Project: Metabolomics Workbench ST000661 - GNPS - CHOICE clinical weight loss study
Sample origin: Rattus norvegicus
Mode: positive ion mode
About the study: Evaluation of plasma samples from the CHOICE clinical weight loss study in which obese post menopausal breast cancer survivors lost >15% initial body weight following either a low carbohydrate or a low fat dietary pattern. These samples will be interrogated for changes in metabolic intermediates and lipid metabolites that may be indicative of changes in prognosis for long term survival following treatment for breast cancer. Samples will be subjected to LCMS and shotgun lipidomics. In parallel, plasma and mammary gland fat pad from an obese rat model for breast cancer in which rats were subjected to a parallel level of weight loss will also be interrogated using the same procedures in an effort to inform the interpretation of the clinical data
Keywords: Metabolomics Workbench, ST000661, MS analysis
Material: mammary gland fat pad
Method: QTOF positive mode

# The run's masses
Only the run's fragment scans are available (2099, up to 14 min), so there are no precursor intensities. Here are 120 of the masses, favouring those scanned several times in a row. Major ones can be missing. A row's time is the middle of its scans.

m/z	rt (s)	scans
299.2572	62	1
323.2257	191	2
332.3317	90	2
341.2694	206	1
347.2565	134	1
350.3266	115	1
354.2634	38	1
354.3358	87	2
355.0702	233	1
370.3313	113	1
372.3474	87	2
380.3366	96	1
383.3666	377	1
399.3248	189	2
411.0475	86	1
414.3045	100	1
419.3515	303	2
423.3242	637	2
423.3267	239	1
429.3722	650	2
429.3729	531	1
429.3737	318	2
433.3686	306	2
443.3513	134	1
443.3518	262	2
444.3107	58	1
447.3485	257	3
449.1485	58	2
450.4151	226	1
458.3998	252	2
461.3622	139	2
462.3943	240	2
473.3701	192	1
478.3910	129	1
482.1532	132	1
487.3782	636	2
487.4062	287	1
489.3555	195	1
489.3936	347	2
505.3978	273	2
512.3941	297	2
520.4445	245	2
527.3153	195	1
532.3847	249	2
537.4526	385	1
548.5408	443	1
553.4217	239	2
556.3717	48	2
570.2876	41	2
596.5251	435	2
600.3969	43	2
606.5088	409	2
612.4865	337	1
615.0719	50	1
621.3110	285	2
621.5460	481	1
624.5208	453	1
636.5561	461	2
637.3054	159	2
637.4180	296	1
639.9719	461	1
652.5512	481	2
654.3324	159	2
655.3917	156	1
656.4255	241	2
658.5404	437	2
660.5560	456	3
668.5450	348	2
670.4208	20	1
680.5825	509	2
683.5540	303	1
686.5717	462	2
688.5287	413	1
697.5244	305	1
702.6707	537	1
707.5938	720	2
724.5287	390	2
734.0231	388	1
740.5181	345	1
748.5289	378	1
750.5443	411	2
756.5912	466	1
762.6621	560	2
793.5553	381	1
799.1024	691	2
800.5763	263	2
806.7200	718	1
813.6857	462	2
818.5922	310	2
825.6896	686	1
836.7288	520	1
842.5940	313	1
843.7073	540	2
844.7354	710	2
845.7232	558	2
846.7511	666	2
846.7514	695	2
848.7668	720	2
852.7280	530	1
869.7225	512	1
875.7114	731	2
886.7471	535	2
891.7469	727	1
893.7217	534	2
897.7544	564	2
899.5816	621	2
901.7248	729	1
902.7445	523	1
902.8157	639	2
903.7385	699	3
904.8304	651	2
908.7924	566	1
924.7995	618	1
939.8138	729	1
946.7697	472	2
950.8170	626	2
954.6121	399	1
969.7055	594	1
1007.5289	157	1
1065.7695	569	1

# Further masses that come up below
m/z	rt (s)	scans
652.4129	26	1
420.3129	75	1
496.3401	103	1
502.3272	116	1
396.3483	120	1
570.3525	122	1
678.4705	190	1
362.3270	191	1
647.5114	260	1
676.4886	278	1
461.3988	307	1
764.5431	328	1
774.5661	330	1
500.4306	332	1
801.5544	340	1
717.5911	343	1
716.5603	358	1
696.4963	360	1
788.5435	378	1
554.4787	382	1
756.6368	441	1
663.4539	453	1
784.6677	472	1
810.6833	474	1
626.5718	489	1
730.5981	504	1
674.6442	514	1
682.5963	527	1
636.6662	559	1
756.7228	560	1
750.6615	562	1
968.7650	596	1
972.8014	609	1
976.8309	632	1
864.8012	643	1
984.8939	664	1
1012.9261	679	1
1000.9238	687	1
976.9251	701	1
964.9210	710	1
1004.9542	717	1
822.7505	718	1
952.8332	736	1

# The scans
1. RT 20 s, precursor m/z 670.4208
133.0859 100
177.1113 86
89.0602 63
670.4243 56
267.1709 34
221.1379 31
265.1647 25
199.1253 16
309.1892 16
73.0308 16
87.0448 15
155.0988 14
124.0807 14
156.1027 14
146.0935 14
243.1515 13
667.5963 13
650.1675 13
[2M+NH4]+ of C14H30O8, probably heptaethylene glycol, OCCOCCOCCOCCOCCOCCOCCO. Confidence 0.89. Class: Organooxygen compounds. Another ion of the same compound would help confirm this.
Peak formulas, by exact mass: 670.4243 C28H64NO16+ precursor; 309.1892 C14H29O7+ (*CCOCCOCCOCCOCCOCCOCCO); 265.1647 C12H25O6+ (*CCOCCOCCOCCOCCOCCO); 221.1379 C10H21O5+ (*CCOCCOCCOCCOCCO); 177.1113 C8H17O4+ (*CCOCCOCCOCCO); 156.1027 C8H14NO2+; 133.0859 C6H13O3+ (*CCOCCOCCO); 89.0602 C4H9O2+ (*CCOCCO); 87.0448 C4H7O2+

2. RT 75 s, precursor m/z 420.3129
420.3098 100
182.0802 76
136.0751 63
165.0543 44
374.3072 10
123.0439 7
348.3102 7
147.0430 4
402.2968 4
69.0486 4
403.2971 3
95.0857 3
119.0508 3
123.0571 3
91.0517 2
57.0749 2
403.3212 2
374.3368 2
Tyr-C16:0, C25H41NO4, [M+H]+, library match (level 2). SMILES CCCCCCCCCCCCCCCC(=O)NC(Cc1ccc(O)cc1)C(=O)O Chain isomers are possible. (Carboxylic acids and derivatives).
Peak formulas, by exact mass: 420.3098 C25H42NO4+ precursor; 182.0802 C9H12NO3+; 165.0543 C9H9O3+; 147.0430 C9H7O2+; 136.0751 C8H10NO+; 123.0439 C7H7O2+; 95.0857 C7H11+

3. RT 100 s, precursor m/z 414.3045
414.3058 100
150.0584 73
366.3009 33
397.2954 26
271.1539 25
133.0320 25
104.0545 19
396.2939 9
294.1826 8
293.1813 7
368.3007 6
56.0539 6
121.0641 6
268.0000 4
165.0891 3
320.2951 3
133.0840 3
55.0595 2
Tentatively the lipid FA 18:1 amide of methionine (C23H43NO3S, [M+H]+). Confidence 0.60.
Peak formulas, by exact mass: 414.3058 C23H44NO3S+ precursor; 396.2939 C23H42NO2S+ loss of H2O; 368.3007 C22H42NOS+ loss of CH2O2; 366.3009 C22H40NO3+ loss of CH4S; 320.2951 C21H38NO+ loss of C2H6O2S; 150.0584 C5H12NO2S+; 133.0320 C5H9O2S+; 121.0641 C8H9O+

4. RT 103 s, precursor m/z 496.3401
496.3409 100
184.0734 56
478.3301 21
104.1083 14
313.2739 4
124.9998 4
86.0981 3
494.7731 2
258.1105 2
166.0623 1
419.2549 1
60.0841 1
[M+H]+ of LPC 16:0, C24H50NO7P (rule-based lipid annotation). Branching and the place of the chain on the backbone are not determined.
Peak formulas, by exact mass: 496.3409 C24H51NO7P+ precursor; 478.3301 C24H49NO6P+ loss of H2O; 313.2739 C19H37O3+; 184.0734 C5H15NO4P+; 124.9998 C2H6O4P+; 104.1083 C5H14NO+

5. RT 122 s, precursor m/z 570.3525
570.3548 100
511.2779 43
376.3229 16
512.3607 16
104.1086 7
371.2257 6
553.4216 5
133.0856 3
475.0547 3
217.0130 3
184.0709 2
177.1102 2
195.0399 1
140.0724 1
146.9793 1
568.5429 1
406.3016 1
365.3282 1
Tentatively the lipid LPC 20:2 (C28H54NO7P, [M+Na]+). Confidence 0.52.
Peak formulas, by exact mass: 570.3548 C28H54NNaO7P+ precursor; 511.2779 C25H45NaO7P+ loss of C3H9N; 376.3229 C24H42NO2+

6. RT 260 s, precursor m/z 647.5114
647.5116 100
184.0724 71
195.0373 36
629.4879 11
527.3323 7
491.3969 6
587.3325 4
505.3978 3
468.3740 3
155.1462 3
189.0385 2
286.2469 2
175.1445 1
Lipid: SM 30:1;O2 (C35H71N2O6P, [M+H]+).
Peak formulas, by exact mass: 647.5116 C35H72N2O6P+ precursor; 491.3969 C26H56N2O4P+; 184.0724 C5H15NO4P+

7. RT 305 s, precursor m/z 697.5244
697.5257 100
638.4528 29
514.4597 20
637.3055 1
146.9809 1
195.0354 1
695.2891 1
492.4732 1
[M+Na]+ of SM 32:1;O2, C37H75N2O6P. Confidence 0.96.
Peak formulas, by exact mass: 697.5257 C37H75N2NaO6P+ precursor; 638.4528 C34H66NNaO6P+ loss of C3H9N

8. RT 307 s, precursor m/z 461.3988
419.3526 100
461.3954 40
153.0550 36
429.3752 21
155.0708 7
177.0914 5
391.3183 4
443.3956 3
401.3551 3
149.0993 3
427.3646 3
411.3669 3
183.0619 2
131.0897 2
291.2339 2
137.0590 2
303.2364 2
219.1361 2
[M+H]+ of C30H52O3; a weak lead is 2-methoxy-6-tricosylcyclohexa-2,5-diene-1,4-dione, CCCCCCCCCCCCCCCCCCCCCCCC1=CC(=O)C=C(OC)C1=O or something close to it. Confidence 0.67.
Peak formulas, by exact mass: 461.3954 C30H53O3+ precursor; 429.3752 C29H49O2+ loss of CH4O; 419.3526 C27H47O3+ loss of C3H6; 177.0914 C11H13O2+; 155.0708 C8H11O3+; 153.0550 C8H9O3+

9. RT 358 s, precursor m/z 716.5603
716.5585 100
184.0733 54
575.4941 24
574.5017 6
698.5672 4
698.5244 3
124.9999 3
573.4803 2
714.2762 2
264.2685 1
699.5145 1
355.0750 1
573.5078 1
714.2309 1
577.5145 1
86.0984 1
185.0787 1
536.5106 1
ether phosphatidylcholine; PC O-32:2; C40H78NO7P; [M+H]+. Sum composition; the individual chains are not resolved.
Peak formulas, by exact mass: 716.5585 C40H79NO7P+ precursor; 184.0733 C5H15NO4P+; 124.9999 C2H6O4P+

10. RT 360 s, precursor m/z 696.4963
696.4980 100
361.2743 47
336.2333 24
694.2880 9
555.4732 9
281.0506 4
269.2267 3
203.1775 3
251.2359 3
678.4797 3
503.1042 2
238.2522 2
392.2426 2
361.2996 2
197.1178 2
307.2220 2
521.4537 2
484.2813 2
Tentatively the lipid PE O-34:5 (C39H70NO7P, [M+H]+). Confidence 0.53.
Peak formulas, by exact mass: 696.4980 C39H71NO7P+ precursor; 361.2743 C23H37O3+; 336.2333 C23H30NO+; 269.2267 C20H29+; 251.2359 C17H31O+; 238.2522 C16H32N+

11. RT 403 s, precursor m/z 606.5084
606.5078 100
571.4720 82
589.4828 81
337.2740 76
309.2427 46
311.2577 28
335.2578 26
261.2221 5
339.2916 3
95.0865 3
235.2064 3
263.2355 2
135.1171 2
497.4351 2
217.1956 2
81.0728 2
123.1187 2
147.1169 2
Fragments are those of a diacylglycerol. Mass fits DG 34:4, C37H64O5, as [M+NH4]+.
Peak formulas, by exact mass: 606.5078 C37H68NO5+ precursor; 589.4828 C37H65O5+ loss of NH3; 571.4720 C37H63O4+ loss of H2O + NH3; 339.2916 C21H39O3+; 337.2740 C21H37O3+; 335.2578 C21H35O3+; 311.2577 C19H35O3+; 309.2427 C19H33O3+; 261.2221 C18H29O+

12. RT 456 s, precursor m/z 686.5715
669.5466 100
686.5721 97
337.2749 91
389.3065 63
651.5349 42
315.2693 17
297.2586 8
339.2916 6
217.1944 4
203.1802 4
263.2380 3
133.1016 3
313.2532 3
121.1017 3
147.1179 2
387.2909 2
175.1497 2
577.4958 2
The fragments point to diacylglycerol: DG 18:2_22:4, C43H72O5, [M+NH4]+.
Peak formulas, by exact mass: 686.5721 C43H76NO5+ precursor; 669.5466 C43H73O5+ loss of NH3; 651.5349 C43H71O4+ loss of H2O + NH3; 389.3065 C25H41O3+; 339.2916 C21H39O3+; 337.2749 C21H37O3+; 315.2693 C22H35O+; 297.2586 C22H33+

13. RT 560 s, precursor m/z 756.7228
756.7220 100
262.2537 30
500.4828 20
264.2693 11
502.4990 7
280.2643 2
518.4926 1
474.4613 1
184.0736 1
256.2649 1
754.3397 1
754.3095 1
Tentatively the lipid Cer 50:4;O2 (C50H93NO3, [M+H]+). Confidence 0.65.
Peak formulas, by exact mass: 756.7220 C50H94NO3+ precursor; 502.4990 C34H64NO+; 500.4828 C34H62NO+; 280.2643 C18H34NO+; 264.2693 C18H34N+; 262.2537 C18H32N+

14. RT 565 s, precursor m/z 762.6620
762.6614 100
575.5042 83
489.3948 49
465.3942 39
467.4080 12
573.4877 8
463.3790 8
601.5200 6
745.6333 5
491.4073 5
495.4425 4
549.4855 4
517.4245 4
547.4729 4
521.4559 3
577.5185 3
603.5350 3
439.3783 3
Lipid: TG 44:3 (C47H84O6, [M+NH4]+).
Peak formulas, by exact mass: 762.6614 C47H88NO6+ precursor; 745.6333 C47H85O6+ loss of NH3; 601.5200 C39H69O4+; 575.5042 C37H67O4+; 573.4877 C37H65O4+; 549.4855 C35H65O4+; 547.4729 C35H63O4+; 517.4245 C33H57O4+; 495.4425 C31H59O4+; 491.4073 C31H55O4+; 489.3948 C31H53O4+; 467.4080 C29H55O4+; 465.3942 C29H53O4+; 463.3790 C29H51O4+

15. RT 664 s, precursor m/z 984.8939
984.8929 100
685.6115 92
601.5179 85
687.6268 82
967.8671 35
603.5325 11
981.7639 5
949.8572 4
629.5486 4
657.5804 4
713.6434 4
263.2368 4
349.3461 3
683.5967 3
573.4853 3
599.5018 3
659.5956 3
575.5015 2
Level 3: TG 60:4 | C63H114O6 | [M+NH4]+.
Peak formulas, by exact mass: 984.8929 C63H118NO6+ precursor; 967.8671 C63H115O6+ loss of NH3; 949.8572 C63H113O5+ loss of H2O + NH3; 687.6268 C45H83O4+; 685.6115 C45H81O4+; 657.5804 C43H77O4+; 629.5486 C41H73O4+; 603.5325 C39H71O4+; 601.5179 C39H69O4+

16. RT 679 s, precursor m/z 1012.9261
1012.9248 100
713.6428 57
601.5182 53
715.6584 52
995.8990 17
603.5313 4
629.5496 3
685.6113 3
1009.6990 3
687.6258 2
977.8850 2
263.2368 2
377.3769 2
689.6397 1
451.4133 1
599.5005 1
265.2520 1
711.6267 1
[M+NH4]+ of TG 62:4, C65H118O6 (rule-based lipid annotation).
Peak formulas, by exact mass: 1012.9248 C65H122NO6+ precursor; 995.8990 C65H119O6+ loss of NH3; 715.6584 C47H87O4+; 713.6428 C47H85O4+; 685.6113 C45H81O4+; 629.5496 C41H73O4+; 603.5313 C39H71O4+; 601.5182 C39H69O4+

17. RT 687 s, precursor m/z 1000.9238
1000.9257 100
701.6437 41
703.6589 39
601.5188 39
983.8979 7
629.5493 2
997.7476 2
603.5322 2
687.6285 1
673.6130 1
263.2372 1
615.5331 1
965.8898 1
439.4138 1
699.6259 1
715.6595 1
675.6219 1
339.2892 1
[M+NH4]+ of TG 61:3, C64H118O6 (rule-based lipid annotation).
Peak formulas, by exact mass: 1000.9257 C64H122NO6+ precursor; 983.8979 C64H119O6+ loss of NH3; 703.6589 C46H87O4+; 701.6437 C46H85O4+; 629.5493 C41H73O4+; 603.5322 C39H71O4+; 601.5188 C39H69O4+

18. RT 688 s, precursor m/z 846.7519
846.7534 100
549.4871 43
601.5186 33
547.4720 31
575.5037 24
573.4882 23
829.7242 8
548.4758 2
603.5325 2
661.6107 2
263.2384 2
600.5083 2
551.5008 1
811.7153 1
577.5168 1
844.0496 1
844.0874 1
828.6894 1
Level 3: TG 50:3 | C53H96O6 | [M+NH4]+. Only the total of carbons and double bonds is known.
Peak formulas, by exact mass: 846.7534 C53H100NO6+ precursor; 829.7242 C53H97O6+ loss of NH3; 661.6107 C43H81O4+; 603.5325 C39H71O4+; 601.5186 C39H69O4+; 575.5037 C37H67O4+; 573.4882 C37H65O4+; 549.4871 C35H65O4+; 547.4720 C35H63O4+

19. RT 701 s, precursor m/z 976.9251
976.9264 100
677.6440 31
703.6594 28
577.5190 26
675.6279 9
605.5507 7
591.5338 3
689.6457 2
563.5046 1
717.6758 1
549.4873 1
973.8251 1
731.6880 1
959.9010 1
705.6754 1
Level 3: TG 59:1 | C62H118O6 | [M+NH4]+.
Peak formulas, by exact mass: 976.9264 C62H122NO6+ precursor; 717.6758 C47H89O4+; 703.6594 C46H87O4+; 689.6457 C45H85O4+; 677.6440 C44H85O4+; 675.6279 C44H83O4+; 605.5507 C39H73O4+; 591.5338 C38H71O4+; 577.5190 C37H69O4+; 563.5046 C36H67O4+

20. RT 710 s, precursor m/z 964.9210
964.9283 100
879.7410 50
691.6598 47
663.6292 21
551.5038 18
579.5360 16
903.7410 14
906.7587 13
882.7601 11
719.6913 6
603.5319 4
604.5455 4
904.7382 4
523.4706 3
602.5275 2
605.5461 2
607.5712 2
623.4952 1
Level 3: TG 58:0 | C61H118O6 | [M+NH4]+.
Peak formulas, by exact mass: 964.9283 C61H122NO6+ precursor; 719.6913 C47H91O4+; 691.6598 C45H87O4+; 663.6292 C43H83O4+; 579.5360 C37H71O4+; 551.5038 C35H67O4+

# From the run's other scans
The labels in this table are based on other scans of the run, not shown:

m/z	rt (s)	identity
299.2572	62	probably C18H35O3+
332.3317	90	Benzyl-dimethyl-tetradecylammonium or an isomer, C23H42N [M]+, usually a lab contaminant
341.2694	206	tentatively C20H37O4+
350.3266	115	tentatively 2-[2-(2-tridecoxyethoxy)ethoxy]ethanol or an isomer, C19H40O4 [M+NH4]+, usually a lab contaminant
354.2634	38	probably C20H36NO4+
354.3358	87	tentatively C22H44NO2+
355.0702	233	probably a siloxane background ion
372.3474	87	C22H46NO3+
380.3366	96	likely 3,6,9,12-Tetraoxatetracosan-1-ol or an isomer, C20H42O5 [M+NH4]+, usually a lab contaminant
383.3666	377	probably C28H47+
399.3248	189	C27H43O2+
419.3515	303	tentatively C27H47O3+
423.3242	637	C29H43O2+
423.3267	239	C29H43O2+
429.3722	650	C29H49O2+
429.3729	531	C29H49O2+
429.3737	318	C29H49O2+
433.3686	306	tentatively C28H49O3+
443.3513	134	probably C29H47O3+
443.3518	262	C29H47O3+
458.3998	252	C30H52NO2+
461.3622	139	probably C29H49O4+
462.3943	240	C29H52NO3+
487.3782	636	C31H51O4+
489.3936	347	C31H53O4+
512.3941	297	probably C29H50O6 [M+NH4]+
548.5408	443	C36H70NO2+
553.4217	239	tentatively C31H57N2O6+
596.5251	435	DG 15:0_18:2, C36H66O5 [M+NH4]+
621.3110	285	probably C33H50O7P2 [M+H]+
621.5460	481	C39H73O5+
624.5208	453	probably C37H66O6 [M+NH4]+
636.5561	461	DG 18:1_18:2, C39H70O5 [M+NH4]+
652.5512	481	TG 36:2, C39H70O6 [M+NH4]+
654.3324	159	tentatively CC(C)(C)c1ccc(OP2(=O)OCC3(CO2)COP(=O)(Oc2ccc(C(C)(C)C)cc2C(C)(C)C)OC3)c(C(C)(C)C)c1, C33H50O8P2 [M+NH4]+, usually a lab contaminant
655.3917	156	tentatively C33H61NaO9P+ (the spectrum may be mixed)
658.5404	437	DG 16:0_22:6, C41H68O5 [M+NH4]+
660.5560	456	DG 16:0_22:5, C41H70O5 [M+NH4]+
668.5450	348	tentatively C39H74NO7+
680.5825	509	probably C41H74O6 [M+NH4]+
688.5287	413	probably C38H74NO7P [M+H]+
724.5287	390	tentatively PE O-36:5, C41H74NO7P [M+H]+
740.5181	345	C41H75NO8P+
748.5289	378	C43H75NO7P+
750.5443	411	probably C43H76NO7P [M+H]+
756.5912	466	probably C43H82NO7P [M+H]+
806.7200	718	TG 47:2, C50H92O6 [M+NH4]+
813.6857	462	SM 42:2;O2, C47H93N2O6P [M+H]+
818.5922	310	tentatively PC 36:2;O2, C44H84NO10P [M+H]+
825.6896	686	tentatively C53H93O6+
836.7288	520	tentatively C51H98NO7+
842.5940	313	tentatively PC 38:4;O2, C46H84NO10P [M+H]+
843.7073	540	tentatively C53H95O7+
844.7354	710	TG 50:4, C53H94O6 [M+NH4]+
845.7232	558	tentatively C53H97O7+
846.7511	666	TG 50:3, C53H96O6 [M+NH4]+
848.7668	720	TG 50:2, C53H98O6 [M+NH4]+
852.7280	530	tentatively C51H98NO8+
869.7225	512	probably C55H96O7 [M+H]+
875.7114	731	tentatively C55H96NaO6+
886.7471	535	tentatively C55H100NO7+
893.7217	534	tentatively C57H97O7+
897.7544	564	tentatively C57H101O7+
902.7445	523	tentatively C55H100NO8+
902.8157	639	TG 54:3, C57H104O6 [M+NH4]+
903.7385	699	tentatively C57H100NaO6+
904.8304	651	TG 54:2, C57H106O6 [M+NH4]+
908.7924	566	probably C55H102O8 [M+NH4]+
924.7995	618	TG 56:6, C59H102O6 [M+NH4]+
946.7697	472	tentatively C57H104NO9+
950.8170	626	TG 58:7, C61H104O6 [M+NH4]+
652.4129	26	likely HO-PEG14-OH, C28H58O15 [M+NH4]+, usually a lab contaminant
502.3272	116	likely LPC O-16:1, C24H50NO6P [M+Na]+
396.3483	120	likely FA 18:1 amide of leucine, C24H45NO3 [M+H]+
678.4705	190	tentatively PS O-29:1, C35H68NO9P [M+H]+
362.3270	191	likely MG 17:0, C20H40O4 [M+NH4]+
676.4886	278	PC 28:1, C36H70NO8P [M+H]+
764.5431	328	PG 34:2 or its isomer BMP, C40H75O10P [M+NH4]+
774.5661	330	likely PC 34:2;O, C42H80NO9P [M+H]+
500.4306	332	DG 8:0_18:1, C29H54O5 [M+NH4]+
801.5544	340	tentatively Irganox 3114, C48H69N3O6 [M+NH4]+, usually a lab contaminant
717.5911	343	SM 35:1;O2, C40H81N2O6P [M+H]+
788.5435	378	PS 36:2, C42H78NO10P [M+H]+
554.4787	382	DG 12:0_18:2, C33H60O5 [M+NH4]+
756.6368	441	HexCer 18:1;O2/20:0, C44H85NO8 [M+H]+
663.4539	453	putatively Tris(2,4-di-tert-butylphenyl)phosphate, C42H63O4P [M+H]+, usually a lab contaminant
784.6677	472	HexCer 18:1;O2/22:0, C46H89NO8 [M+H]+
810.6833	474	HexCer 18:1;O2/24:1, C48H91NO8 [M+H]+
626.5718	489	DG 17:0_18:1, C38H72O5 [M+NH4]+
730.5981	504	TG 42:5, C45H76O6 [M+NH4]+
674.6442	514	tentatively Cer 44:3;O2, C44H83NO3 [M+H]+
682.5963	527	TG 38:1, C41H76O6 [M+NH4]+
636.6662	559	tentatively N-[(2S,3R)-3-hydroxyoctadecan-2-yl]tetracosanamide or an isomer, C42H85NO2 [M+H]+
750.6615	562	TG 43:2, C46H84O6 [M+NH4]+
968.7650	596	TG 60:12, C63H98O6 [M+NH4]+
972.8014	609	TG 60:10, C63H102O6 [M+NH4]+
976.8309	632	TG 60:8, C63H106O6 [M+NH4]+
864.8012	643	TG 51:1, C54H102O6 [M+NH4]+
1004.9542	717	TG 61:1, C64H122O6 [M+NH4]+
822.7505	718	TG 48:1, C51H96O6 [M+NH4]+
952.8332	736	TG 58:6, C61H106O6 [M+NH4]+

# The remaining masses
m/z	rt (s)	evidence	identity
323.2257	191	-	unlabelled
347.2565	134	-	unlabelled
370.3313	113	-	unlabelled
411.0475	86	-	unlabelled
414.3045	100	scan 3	tentatively FA 18:1 amide of methionine, C23H43NO3S [M+H]+
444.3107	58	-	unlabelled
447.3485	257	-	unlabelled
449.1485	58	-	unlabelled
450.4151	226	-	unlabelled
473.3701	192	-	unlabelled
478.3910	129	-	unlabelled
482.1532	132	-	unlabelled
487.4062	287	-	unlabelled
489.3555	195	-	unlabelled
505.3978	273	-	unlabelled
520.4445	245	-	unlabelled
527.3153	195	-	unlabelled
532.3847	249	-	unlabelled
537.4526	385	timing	probably [M+H]+ of the molecule that gives 554.4787 (DG 12:0_18:2)
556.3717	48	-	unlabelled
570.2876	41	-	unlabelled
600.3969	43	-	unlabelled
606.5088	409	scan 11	DG 34:4, C37H64O5 [M+NH4]+
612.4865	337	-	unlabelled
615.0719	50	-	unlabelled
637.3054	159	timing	probably [M+H]+ of the molecule that gives 654.3324 (C33H50O8P2), usually a lab contaminant
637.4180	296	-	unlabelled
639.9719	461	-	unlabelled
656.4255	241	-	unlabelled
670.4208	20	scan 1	likely heptaethylene glycol, C14H30O8 [2M+NH4]+, usually a lab contaminant
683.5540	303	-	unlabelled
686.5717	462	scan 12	DG 18:2_22:4, C43H72O5 [M+NH4]+
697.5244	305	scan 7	SM 32:1;O2, C37H75N2O6P [M+Na]+
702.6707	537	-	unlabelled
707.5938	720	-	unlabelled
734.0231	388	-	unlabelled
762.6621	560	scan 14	TG 44:3, C47H84O6 [M+NH4]+
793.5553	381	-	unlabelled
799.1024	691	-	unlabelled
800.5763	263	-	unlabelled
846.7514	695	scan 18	TG 50:3, C53H96O6 [M+NH4]+
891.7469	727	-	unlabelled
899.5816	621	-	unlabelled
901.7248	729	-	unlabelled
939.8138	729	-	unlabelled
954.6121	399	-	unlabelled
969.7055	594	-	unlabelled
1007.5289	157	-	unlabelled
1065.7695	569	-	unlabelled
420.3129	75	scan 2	putatively Tyr-C16:0 or an isomer, C25H41NO4 [M+H]+
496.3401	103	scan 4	LPC 16:0, C24H50NO7P [M+H]+
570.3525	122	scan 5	tentatively LPC 20:2, C28H54NO7P [M+Na]+
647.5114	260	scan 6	SM 30:1;O2, C35H71N2O6P [M+H]+
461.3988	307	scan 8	tentatively 2-methoxy-6-tricosylcyclohexa-2,5-diene-1,4-dione or an isomer, C30H52O3 [M+H]+
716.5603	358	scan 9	PC O-32:2, C40H78NO7P [M+H]+
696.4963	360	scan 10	tentatively PE O-34:5, C39H70NO7P [M+H]+
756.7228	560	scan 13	tentatively Cer 50:4;O2, C50H93NO3 [M+H]+
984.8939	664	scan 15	TG 60:4, C63H114O6 [M+NH4]+
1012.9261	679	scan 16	TG 62:4, C65H118O6 [M+NH4]+
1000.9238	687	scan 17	TG 61:3, C64H118O6 [M+NH4]+
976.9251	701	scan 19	TG 59:1, C62H118O6 [M+NH4]+
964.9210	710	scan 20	TG 58:0, C61H118O6 [M+NH4]+

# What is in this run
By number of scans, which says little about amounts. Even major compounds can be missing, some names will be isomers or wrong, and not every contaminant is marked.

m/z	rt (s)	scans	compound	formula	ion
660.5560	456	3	DG 16:0_22:5	C41H70O5	[M+NH4]+
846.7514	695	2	TG 50:3	C53H96O6	[M+NH4]+
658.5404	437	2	DG 16:0_22:6	C41H68O5	[M+NH4]+
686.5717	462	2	DG 18:2_22:4	C43H72O5	[M+NH4]+
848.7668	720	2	TG 50:2	C53H98O6	[M+NH4]+
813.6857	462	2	SM 42:2;O2	C47H93N2O6P	[M+H]+
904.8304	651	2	TG 54:2	C57H106O6	[M+NH4]+
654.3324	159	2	tentatively CC(C)(C)c1ccc(OP2(=O)OCC3(CO2)COP(=O)(Oc2ccc(C(C)(C)C)cc2C(C)(C)C)OC3)c(C(C)(C)C)c1, usually a lab contaminant	C33H50O8P2	[M+NH4]+
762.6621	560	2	TG 44:3	C47H84O6	[M+NH4]+
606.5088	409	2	DG 34:4	C37H64O5	[M+NH4]+
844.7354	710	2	TG 50:4	C53H94O6	[M+NH4]+
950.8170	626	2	TG 58:7	C61H104O6	[M+NH4]+
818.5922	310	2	tentatively PC 36:2;O2	C44H84NO10P	[M+H]+
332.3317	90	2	Benzyl-dimethyl-tetradecylammonium or an isomer, usually a lab contaminant	C23H42N	[M]+
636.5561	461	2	DG 18:1_18:2	C39H70O5	[M+NH4]+
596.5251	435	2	DG 15:0_18:2	C36H66O5	[M+NH4]+
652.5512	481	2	TG 36:2	C39H70O6	[M+NH4]+
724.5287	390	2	tentatively PE O-36:5	C41H74NO7P	[M+H]+
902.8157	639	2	TG 54:3	C57H104O6	[M+NH4]+
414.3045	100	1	tentatively FA 18:1 amide of methionine	C23H43NO3S	[M+H]+
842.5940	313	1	tentatively PC 38:4;O2	C46H84NO10P	[M+H]+
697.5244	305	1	SM 32:1;O2	C37H75N2O6P	[M+Na]+
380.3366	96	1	likely 3,6,9,12-Tetraoxatetracosan-1-ol or an isomer, usually a lab contaminant	C20H42O5	[M+NH4]+
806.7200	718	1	TG 47:2	C50H92O6	[M+NH4]+
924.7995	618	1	TG 56:6	C59H102O6	[M+NH4]+
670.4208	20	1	likely heptaethylene glycol, usually a lab contaminant	C14H30O8	[2M+NH4]+
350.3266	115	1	tentatively 2-[2-(2-tridecoxyethoxy)ethoxy]ethanol or an isomer, usually a lab contaminant	C19H40O4	[M+NH4]+
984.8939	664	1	TG 60:4	C63H114O6	[M+NH4]+
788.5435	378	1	PS 36:2	C42H78NO10P	[M+H]+
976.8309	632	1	TG 60:8	C63H106O6	[M+NH4]+
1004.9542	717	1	TG 61:1	C64H122O6	[M+NH4]+
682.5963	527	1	TG 38:1	C41H76O6	[M+NH4]+
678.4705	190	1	tentatively PS O-29:1	C35H68NO9P	[M+H]+
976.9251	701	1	TG 59:1	C62H118O6	[M+NH4]+
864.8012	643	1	TG 51:1	C54H102O6	[M+NH4]+
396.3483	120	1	likely FA 18:1 amide of leucine	C24H45NO3	[M+H]+
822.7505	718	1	TG 48:1	C51H96O6	[M+NH4]+
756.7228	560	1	tentatively Cer 50:4;O2	C50H93NO3	[M+H]+
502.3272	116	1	likely LPC O-16:1	C24H50NO6P	[M+Na]+
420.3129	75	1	putatively Tyr-C16:0 or an isomer	C25H41NO4	[M+H]+
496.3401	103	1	LPC 16:0	C24H50NO7P	[M+H]+
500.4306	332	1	DG 8:0_18:1	C29H54O5	[M+NH4]+
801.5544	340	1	tentatively Irganox 3114, usually a lab contaminant	C48H69N3O6	[M+NH4]+
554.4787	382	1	DG 12:0_18:2	C33H60O5	[M+NH4]+
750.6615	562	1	TG 43:2	C46H84O6	[M+NH4]+
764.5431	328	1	PG 34:2 or its isomer BMP	C40H75O10P	[M+NH4]+
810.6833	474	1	HexCer 18:1;O2/24:1	C48H91NO8	[M+H]+
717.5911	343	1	SM 35:1;O2	C40H81N2O6P	[M+H]+
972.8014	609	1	TG 60:10	C63H102O6	[M+NH4]+
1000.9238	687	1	TG 61:3	C64H118O6	[M+NH4]+
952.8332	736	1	TG 58:6	C61H106O6	[M+NH4]+
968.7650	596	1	TG 60:12	C63H98O6	[M+NH4]+
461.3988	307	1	tentatively 2-methoxy-6-tricosylcyclohexa-2,5-diene-1,4-dione or an isomer	C30H52O3	[M+H]+
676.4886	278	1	PC 28:1	C36H70NO8P	[M+H]+
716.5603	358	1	PC O-32:2	C40H78NO7P	[M+H]+
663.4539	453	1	putatively Tris(2,4-di-tert-butylphenyl)phosphate, usually a lab contaminant	C42H63O4P	[M+H]+
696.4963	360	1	tentatively PE O-34:5	C39H70NO7P	[M+H]+
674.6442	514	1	tentatively Cer 44:3;O2	C44H83NO3	[M+H]+
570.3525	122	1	tentatively LPC 20:2	C28H54NO7P	[M+Na]+
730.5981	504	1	TG 42:5	C45H76O6	[M+NH4]+
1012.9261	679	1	TG 62:4	C65H118O6	[M+NH4]+
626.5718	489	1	DG 17:0_18:1	C38H72O5	[M+NH4]+
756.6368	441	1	HexCer 18:1;O2/20:0	C44H85NO8	[M+H]+
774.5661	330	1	likely PC 34:2;O	C42H80NO9P	[M+H]+
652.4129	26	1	likely HO-PEG14-OH, usually a lab contaminant	C28H58O15	[M+NH4]+
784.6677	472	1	HexCer 18:1;O2/22:0	C46H89NO8	[M+H]+
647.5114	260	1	SM 30:1;O2	C35H71N2O6P	[M+H]+
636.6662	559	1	tentatively N-[(2S,3R)-3-hydroxyoctadecan-2-yl]tetracosanamide or an isomer	C42H85NO2	[M+H]+
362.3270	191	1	likely MG 17:0	C20H40O4	[M+NH4]+
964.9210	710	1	TG 58:0	C61H118O6	[M+NH4]+